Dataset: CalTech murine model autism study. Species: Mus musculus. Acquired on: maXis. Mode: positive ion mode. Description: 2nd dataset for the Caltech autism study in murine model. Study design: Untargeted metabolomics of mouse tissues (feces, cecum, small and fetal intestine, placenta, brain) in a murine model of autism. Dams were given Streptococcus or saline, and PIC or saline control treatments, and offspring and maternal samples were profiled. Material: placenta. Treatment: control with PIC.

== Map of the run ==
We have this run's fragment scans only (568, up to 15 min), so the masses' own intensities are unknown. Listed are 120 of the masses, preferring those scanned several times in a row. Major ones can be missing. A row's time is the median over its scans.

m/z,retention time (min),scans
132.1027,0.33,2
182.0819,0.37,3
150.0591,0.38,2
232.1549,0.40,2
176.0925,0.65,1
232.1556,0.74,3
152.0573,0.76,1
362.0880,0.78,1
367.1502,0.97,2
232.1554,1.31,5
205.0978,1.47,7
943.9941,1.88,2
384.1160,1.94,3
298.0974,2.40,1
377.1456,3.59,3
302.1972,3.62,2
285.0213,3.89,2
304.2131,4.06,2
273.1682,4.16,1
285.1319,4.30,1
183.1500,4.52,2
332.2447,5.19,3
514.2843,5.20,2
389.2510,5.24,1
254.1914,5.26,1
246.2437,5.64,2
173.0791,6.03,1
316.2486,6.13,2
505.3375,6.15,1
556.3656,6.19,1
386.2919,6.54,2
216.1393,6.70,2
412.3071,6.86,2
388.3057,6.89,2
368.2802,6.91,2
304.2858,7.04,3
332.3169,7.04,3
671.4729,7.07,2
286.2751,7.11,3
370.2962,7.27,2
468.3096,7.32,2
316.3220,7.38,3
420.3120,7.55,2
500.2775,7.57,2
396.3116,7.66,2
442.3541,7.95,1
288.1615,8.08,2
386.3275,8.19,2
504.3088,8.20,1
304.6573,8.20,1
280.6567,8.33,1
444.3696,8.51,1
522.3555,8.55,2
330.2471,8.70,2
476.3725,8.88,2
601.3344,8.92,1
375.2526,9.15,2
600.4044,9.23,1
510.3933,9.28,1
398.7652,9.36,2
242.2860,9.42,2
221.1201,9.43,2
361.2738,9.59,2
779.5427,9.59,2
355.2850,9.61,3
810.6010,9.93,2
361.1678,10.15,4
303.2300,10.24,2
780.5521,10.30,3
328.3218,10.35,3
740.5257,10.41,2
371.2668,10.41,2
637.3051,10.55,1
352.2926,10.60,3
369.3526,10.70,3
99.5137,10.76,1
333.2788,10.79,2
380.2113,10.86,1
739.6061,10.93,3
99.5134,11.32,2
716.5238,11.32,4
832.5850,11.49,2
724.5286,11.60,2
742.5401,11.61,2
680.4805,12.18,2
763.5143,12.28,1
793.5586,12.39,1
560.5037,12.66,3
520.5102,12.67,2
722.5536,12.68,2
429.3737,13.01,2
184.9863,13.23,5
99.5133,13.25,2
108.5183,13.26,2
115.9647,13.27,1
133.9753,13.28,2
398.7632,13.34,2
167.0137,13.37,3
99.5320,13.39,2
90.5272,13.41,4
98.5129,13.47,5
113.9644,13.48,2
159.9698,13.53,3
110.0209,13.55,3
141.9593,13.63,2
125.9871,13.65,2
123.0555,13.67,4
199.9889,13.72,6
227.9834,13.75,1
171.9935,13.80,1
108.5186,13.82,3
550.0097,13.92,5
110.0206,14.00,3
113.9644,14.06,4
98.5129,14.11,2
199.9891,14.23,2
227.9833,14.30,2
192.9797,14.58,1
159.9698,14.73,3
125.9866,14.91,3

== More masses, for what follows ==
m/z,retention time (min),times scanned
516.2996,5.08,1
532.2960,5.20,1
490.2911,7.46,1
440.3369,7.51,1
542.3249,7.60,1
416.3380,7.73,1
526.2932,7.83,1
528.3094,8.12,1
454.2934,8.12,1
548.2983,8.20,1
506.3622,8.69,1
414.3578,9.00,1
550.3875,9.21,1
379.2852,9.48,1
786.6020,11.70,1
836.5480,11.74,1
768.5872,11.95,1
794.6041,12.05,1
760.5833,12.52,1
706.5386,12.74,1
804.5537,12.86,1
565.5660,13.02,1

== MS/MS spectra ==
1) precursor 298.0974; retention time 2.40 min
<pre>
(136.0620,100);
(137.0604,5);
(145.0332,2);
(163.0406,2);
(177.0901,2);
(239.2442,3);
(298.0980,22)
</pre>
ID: [M+H]+ of C11H15N5O3S: 5'-methylthioadenosine, CSCC1OC(n2cnc3c(N)ncnc32)C(O)C1O, or an isomer much like it. Likely class: 5'-deoxyribonucleosides.
Structure candidates for C11H15N5O3S [M+H]+, most likely first: 5'-methylthioadenosine, CSCC1OC(n2cnc3c(N)ncnc32)C(O)C1O, p=0.47 | something else, p=0.53
Assigned peaks: 298.0980 C11H16N5O3S+ (precursor) | 137.0604 C8H9O2+ | 136.0620 C5H6N5+

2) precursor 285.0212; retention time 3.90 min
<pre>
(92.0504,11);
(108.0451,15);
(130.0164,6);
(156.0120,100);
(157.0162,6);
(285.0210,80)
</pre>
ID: Sulfachloropyridazine, Nc1ccc(S(=O)(=O)Nc2ccc(Cl)nn2)cc1; C10H9ClN4O2S, [M+H]+. No standard was run. Likely class: Benzene and substituted derivatives.
Structure candidates for C10H9ClN4O2S [M+H]+, most likely first: Sulfachloropyridazine, Nc1ccc(S(=O)(=O)Nc2ccc(Cl)nn2)cc1, p=0.91 | Sulfaclozine, Nc1ccc(S(=O)(=O)Nc2cncc(Cl)n2)cc1, p=0.04 | something else, p=0.05
Assigned peaks: 285.0210 C10H10ClN4O2S+ (precursor) | 156.0120 C6H6NO2S+ from *S(=O)(=O)c1ccc(N)cc1 | 130.0164 C4H5ClN3+ from *Nc1ccc(Cl)nn1 | 108.0451 C6H6NO+ | 92.0504 C6H6N+ from *c1ccc(N)cc1

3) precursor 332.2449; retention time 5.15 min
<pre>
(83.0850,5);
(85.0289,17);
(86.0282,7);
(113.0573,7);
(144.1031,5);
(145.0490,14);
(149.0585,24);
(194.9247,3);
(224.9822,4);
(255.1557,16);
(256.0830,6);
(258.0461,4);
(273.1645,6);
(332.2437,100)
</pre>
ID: Fragments are those of a acylcarnitine. Mass fits CAR 10:0;O, C17H33NO5, as [M+H]+.
Assigned peaks: 332.2437 C17H34NO5+ (precursor) | 145.0490 C6H9O4+ | 144.1031 C7H14NO2+ | 85.0289 C4H5O2+ | 83.0850 C6H11+

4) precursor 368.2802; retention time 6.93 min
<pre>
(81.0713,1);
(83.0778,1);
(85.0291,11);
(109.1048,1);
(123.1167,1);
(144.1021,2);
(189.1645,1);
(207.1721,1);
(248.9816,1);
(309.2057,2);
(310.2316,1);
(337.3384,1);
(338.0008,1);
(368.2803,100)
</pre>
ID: Fragments are those of a acylcarnitine. Mass fits CAR 14:2, C21H37NO4, as [M+H]+.
Assigned peaks: 368.2803 C21H38NO4+ (precursor) | 309.2057 C18H29O4+ | 189.1645 C14H21+ | 144.1021 C7H14NO2+ | 123.1167 C9H15+ | 85.0291 C4H5O2+

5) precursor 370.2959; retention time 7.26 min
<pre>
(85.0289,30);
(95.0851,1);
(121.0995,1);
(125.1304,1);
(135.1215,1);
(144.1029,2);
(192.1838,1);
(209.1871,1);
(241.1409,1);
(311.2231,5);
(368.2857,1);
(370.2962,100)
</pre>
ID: Lipid: CAR 14:1 (C21H39NO4, [M+H]+). Double-bond position and branching are not determined.
Assigned peaks: 370.2962 C21H40NO4+ (precursor) | 311.2231 C18H31O4+ | 144.1029 C7H14NO2+ | 85.0289 C4H5O2+

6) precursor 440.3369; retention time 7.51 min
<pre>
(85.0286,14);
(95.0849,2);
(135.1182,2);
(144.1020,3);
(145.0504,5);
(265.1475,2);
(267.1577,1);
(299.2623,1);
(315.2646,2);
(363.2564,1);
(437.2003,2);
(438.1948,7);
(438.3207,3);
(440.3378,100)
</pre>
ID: Lipid: CAR 18:2;O (C25H45NO5, [M+H]+).
Assigned peaks: 440.3378 C25H46NO5+ (precursor) | 145.0504 C6H9O4+ | 144.1020 C7H14NO2+ | 95.0849 C7H11+ | 85.0286 C4H5O2+

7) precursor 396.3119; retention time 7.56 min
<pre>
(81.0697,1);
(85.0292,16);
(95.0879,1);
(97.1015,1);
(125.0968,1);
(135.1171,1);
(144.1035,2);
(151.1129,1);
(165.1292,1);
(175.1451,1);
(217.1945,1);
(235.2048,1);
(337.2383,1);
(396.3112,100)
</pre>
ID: [M+H]+ of CAR 16:2, C23H41NO4 (rule-based lipid annotation).
Assigned peaks: 396.3112 C23H42NO4+ (precursor) | 337.2383 C20H33O4+ | 135.1171 C10H15+ | 125.0968 C8H13O+ | 97.1015 C7H13+ | 85.0292 C4H5O2+ | 81.0697 C6H9+

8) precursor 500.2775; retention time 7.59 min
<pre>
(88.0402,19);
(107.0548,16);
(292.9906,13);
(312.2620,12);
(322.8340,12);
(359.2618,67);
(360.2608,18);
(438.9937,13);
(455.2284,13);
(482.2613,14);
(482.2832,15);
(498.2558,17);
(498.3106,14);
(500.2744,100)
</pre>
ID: [M+H]+ of LPE 20:5, C25H42NO7P (rule-based lipid annotation).
Assigned peaks: 500.2744 C25H43NO7P+ (precursor) | 88.0402 C3H6NO2+

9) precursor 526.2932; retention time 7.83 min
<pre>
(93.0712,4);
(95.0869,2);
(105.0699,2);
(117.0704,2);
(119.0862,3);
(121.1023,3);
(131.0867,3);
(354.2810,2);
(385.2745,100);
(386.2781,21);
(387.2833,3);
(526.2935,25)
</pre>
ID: Level 3: LPE 22:6 | C27H44NO7P | [M+H]+. Double-bond position and branching are not determined.
Assigned peaks: 526.2935 C27H45NO7P+ (precursor) | 385.2745 C25H37O3+

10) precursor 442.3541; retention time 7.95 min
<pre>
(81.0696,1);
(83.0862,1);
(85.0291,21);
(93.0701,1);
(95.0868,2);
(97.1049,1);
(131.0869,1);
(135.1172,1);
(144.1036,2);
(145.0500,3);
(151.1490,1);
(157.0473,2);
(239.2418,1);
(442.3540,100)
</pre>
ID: CAR 18:1;O, C25H47NO5, [M+H]+; acylcarnitine by its class-specific fragments.
Assigned peaks: 442.3540 C25H48NO5+ (precursor) | 151.1490 C11H19+ | 145.0500 C6H9O4+ | 135.1172 C10H15+ | 95.0868 C7H11+ | 93.0701 C7H9+ | 85.0291 C4H5O2+ | 83.0862 C6H11+ | 81.0696 C6H9+

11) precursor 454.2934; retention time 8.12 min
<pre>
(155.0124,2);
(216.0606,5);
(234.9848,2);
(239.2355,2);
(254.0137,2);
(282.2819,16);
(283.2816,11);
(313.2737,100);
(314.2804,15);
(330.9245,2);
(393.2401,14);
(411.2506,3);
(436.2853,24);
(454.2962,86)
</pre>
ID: Lipid: LPE 16:0 (C21H44NO7P, [M+H]+).
Assigned peaks: 454.2962 C21H45NO7P+ (precursor) | 436.2853 C21H43NO6P+ | 393.2401 C19H38O6P+ | 313.2737 C19H37O3+

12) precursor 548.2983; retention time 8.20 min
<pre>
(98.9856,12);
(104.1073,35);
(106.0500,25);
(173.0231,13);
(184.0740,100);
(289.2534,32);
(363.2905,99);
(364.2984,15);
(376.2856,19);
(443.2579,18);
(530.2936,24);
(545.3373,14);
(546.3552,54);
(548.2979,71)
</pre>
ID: Likely the lipid LPS 20:3 (C26H46NO9P, [M+H]+).
Assigned peaks: 548.2979 C26H47NO9P+ (precursor) | 443.2579 C23H40O6P+ | 376.2856 C23H38NO3+ | 364.2984 C19H43NO3P+ | 363.2905 C23H39O3+ | 289.2534 C20H33O+ | 184.0740 C5H15NO4P+ | 106.0500 C3H8NO3+ | 104.1073 C5H14NO+

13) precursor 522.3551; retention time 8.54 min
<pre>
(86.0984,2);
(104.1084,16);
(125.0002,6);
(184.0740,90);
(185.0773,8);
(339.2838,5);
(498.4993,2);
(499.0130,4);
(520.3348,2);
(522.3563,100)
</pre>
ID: [M+H]+ of LPC 18:1, C26H52NO7P (rule-based lipid annotation).
Assigned peaks: 522.3563 C26H53NO7P+ (precursor) | 184.0740 C5H15NO4P+ | 125.0002 C2H6O4P+

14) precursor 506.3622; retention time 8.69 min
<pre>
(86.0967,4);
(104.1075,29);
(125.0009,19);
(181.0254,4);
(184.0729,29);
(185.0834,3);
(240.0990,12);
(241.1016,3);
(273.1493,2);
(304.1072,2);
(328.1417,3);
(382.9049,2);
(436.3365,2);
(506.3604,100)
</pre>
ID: Likely the lipid LPC O-18:2 (C26H52NO6P, [M+H]+).
Assigned peaks: 506.3604 C26H53NO6P+ (precursor) | 273.1493 C17H21O3+ | 184.0729 C5H15NO4P+ | 125.0009 C2H6O4P+ | 104.1075 C5H14NO+ | 86.0967 C5H12N+

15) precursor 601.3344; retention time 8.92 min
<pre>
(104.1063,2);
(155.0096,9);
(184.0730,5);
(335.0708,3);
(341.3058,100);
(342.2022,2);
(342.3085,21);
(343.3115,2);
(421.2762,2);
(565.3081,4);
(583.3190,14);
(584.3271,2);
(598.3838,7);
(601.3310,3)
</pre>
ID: Likely the lipid LPI 18:0 (C27H53O12P, [M+H]+). This scan alone may not settle the call.
Assigned peaks: 601.3310 C27H54O12P+ (precursor) | 341.3058 C21H41O3+

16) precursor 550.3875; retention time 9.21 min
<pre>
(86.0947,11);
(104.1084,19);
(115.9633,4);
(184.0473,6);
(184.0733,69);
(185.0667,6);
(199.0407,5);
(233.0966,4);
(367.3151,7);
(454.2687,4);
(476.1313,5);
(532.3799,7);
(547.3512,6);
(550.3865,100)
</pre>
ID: lysophosphatidylcholine; LPC 20:1; C28H56NO7P; [M+H]+.
Assigned peaks: 550.3865 C28H57NO7P+ (precursor) | 532.3799 C28H55NO6P+ | 184.0733 C5H15NO4P+

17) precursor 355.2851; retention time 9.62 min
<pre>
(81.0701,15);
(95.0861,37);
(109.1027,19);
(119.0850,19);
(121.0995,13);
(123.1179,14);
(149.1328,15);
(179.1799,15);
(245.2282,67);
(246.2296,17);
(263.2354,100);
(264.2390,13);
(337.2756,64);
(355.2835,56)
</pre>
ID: MG 18:2, C21H38O4, [M+H]+ (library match). Double-bond position and branching are not determined. Compound class: monoacylglycerol.
Assigned peaks: 355.2835 C21H39O4+ (precursor) | 337.2756 C21H37O3+ | 245.2282 C18H29+ | 179.1799 C13H23+ | 149.1328 C11H17+ | 123.1179 C9H15+ | 119.0850 C9H11+ | 95.0861 C7H11+ | 81.0701 C6H9+

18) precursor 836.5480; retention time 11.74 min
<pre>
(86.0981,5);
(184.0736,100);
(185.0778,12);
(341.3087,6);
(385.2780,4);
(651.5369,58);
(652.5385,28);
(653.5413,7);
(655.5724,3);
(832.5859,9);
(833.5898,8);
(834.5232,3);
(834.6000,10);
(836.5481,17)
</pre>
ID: [M+H]+ of PS 40:6, C46H78NO10P (rule-based lipid annotation).

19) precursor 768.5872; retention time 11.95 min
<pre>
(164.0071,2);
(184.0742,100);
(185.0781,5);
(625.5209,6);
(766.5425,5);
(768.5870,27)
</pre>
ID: Lipid: PC O-36:4 (C44H82NO7P, [M+H]+).
Assigned peaks: 768.5870 C44H83NO7P+ (precursor) | 184.0742 C5H15NO4P+

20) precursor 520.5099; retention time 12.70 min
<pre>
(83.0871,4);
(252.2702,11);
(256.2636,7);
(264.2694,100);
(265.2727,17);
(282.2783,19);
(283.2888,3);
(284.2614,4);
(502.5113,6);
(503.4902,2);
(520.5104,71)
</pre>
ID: Level 3: Cer 18:1;O2/16:0 | C34H67NO3 | [M+H-H2O]+. Double-bond positions are not determined.
Assigned peaks: 520.5104 C34H66NO2+ (precursor) | 264.2694 C18H34N+ | 256.2636 C16H34NO+ | 252.2702 C17H34N+

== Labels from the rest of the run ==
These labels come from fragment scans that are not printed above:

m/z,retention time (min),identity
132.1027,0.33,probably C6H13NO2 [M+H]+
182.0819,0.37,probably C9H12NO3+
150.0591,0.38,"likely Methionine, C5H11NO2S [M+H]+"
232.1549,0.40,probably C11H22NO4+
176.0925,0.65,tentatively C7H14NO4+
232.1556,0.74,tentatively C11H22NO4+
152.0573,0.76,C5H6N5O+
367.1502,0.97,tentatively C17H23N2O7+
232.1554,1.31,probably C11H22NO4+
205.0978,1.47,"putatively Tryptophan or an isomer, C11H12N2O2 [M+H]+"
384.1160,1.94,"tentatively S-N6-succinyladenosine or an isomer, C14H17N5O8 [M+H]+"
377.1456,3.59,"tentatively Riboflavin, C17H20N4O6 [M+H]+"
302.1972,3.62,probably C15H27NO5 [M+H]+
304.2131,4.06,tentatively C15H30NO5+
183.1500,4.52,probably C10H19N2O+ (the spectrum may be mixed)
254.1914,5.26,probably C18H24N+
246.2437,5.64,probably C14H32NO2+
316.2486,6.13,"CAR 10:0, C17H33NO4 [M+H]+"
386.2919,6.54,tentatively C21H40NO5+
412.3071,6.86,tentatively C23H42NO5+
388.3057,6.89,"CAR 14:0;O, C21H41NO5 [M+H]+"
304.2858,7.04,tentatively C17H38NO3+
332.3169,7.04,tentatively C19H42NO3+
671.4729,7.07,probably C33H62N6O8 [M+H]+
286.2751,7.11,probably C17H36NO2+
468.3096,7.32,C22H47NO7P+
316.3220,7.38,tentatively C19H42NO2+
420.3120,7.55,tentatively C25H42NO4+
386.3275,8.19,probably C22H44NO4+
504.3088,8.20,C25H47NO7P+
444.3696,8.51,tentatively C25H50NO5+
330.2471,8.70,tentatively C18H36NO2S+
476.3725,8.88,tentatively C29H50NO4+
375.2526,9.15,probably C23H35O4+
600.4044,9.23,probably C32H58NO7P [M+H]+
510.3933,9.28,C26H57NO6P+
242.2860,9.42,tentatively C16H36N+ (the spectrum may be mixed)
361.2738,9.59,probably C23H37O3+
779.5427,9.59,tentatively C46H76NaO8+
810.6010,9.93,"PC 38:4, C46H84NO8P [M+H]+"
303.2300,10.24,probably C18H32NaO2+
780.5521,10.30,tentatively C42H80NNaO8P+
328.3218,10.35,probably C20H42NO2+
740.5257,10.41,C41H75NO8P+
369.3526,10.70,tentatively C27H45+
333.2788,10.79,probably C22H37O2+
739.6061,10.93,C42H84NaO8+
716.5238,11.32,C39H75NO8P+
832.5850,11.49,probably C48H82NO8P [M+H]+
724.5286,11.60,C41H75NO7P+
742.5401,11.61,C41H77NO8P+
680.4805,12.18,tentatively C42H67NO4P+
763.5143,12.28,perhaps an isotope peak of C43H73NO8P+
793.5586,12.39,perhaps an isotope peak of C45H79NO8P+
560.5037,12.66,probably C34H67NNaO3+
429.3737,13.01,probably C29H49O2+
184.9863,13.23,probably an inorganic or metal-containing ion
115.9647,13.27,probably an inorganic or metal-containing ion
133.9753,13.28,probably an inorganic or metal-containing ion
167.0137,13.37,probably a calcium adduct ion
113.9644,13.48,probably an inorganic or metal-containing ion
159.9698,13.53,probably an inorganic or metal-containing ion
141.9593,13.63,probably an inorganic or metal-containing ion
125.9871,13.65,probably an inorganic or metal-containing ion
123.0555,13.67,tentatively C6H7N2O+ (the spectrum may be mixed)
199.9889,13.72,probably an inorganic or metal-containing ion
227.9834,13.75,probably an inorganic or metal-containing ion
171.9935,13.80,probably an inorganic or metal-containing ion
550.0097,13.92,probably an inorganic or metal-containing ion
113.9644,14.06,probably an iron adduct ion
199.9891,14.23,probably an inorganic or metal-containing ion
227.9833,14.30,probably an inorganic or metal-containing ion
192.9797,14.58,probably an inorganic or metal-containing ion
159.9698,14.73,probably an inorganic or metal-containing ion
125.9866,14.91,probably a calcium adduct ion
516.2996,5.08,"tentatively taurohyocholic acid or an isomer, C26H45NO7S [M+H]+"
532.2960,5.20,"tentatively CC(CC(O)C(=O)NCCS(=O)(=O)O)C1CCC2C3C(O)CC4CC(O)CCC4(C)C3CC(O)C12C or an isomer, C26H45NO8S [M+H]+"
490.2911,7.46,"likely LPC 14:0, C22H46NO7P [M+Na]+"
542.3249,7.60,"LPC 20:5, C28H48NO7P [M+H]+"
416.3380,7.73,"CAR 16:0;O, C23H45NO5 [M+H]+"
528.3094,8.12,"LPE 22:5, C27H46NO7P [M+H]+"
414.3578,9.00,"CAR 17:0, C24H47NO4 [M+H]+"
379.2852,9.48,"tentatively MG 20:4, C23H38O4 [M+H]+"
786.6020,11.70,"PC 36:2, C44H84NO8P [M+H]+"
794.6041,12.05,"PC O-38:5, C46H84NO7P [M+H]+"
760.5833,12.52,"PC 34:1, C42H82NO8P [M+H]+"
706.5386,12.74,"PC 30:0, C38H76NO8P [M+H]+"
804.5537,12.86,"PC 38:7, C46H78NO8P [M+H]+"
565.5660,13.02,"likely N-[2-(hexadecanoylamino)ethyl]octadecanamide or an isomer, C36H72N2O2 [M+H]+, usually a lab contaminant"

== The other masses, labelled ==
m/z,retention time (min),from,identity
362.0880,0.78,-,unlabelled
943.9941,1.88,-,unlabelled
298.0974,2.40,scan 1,"5'-methylthioadenosine or an isomer, C11H15N5O3S [M+H]+"
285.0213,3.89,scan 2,"Sulfachloropyridazine, C10H9ClN4O2S [M+H]+, often an added standard"
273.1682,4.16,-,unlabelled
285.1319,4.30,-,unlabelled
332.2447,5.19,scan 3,"CAR 10:0;O, C17H33NO5 [M+H]+"
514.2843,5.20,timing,probably [M+H-H2O]+ of the molecule that gives 532.2960 (C26H45NO8S)
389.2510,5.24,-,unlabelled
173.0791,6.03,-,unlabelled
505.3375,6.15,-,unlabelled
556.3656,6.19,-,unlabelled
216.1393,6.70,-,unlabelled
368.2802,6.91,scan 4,"CAR 14:2, C21H37NO4 [M+H]+"
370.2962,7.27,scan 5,"CAR 14:1, C21H39NO4 [M+H]+"
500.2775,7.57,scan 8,"LPE 20:5, C25H42NO7P [M+H]+"
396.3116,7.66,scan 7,"CAR 16:2, C23H41NO4 [M+H]+"
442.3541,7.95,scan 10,"CAR 18:1;O, C25H47NO5 [M+H]+"
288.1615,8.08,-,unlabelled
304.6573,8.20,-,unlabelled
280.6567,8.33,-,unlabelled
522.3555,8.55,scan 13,"LPC 18:1, C26H52NO7P [M+H]+"
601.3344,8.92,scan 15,"likely LPI 18:0, C27H53O12P [M+H]+"
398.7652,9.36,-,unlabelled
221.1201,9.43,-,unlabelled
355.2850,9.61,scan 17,"putatively MG 18:2, C21H38O4 [M+H]+"
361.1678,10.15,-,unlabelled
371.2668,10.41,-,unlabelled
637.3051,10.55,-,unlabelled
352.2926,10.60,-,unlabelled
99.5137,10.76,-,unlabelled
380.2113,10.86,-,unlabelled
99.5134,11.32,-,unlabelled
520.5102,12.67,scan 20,"Cer 18:1;O2/16:0, C34H67NO3 [M+H-H2O]+"
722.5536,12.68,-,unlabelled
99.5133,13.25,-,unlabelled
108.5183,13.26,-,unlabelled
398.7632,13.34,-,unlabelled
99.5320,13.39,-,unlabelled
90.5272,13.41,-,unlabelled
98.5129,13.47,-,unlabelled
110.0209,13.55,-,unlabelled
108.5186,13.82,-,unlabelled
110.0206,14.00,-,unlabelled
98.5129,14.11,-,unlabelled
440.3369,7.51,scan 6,"CAR 18:2;O, C25H45NO5 [M+H]+"
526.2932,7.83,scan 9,"LPE 22:6, C27H44NO7P [M+H]+"
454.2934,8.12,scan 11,"LPE 16:0, C21H44NO7P [M+H]+"
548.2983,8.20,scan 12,"likely LPS 20:3, C26H46NO9P [M+H]+"
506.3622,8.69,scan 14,"likely LPC O-18:2, C26H52NO6P [M+H]+"
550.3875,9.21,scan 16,"LPC 20:1, C28H56NO7P [M+H]+"
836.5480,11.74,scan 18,"PS 40:6, C46H78NO10P [M+H]+"
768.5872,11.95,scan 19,"PC O-36:4, C44H82NO7P [M+H]+"

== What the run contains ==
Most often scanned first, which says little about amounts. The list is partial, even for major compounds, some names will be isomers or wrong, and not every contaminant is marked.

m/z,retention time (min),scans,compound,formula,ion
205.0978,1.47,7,putatively Tryptophan or an isomer,C11H12N2O2,[M+H]+
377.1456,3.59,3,tentatively Riboflavin,C17H20N4O6,[M+H]+
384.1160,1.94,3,tentatively S-N6-succinyladenosine or an isomer,C14H17N5O8,[M+H]+
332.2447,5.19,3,CAR 10:0;O,C17H33NO5,[M+H]+
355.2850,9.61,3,putatively MG 18:2,C21H38O4,[M+H]+
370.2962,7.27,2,CAR 14:1,C21H39NO4,[M+H]+
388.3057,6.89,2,CAR 14:0;O,C21H41NO5,[M+H]+
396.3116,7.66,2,CAR 16:2,C23H41NO4,[M+H]+
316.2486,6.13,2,CAR 10:0,C17H33NO4,[M+H]+
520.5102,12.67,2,Cer 18:1;O2/16:0,C34H67NO3,[M+H-H2O]+
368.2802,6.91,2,CAR 14:2,C21H37NO4,[M+H]+
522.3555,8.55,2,LPC 18:1,C26H52NO7P,[M+H]+
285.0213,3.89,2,"Sulfachloropyridazine, often an added standard",C10H9ClN4O2S,[M+H]+
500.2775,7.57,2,LPE 20:5,C25H42NO7P,[M+H]+
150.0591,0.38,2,likely Methionine,C5H11NO2S,[M+H]+
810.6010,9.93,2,PC 38:4,C46H84NO8P,[M+H]+
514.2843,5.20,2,tentatively CC(CC(O)C(=O)NCCS(=O)(=O)O)C1CCC2C3C(O)CC4CC(O)CCC4(C)C3CC(O)C12C or an isomer,C26H45NO8S,probably [M+H-H2O]+
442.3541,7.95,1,CAR 18:1;O,C25H47NO5,[M+H]+
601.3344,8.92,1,likely LPI 18:0,C27H53O12P,[M+H]+
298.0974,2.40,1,5'-methylthioadenosine or an isomer,C11H15N5O3S,[M+H]+
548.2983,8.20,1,likely LPS 20:3,C26H46NO9P,[M+H]+
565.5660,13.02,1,"likely N-[2-(hexadecanoylamino)ethyl]octadecanamide or an isomer, usually a lab contaminant",C36H72N2O2,[M+H]+
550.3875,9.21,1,LPC 20:1,C28H56NO7P,[M+H]+
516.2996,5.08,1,tentatively taurohyocholic acid or an isomer,C26H45NO7S,[M+H]+
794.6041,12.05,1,PC O-38:5,C46H84NO7P,[M+H]+
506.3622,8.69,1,likely LPC O-18:2,C26H52NO6P,[M+H]+
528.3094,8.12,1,LPE 22:5,C27H46NO7P,[M+H]+
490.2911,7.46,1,likely LPC 14:0,C22H46NO7P,[M+Na]+
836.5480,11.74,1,PS 40:6,C46H78NO10P,[M+H]+
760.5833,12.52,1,PC 34:1,C42H82NO8P,[M+H]+
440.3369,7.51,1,CAR 18:2;O,C25H45NO5,[M+H]+
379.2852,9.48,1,tentatively MG 20:4,C23H38O4,[M+H]+
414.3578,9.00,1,CAR 17:0,C24H47NO4,[M+H]+
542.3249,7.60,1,LPC 20:5,C28H48NO7P,[M+H]+
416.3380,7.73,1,CAR 16:0;O,C23H45NO5,[M+H]+
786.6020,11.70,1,PC 36:2,C44H84NO8P,[M+H]+
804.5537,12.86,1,PC 38:7,C46H78NO8P,[M+H]+
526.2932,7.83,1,LPE 22:6,C27H44NO7P,[M+H]+
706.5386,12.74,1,PC 30:0,C38H76NO8P,[M+H]+
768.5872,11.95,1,PC O-36:4,C44H82NO7P,[M+H]+
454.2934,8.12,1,LPE 16:0,C21H44NO7P,[M+H]+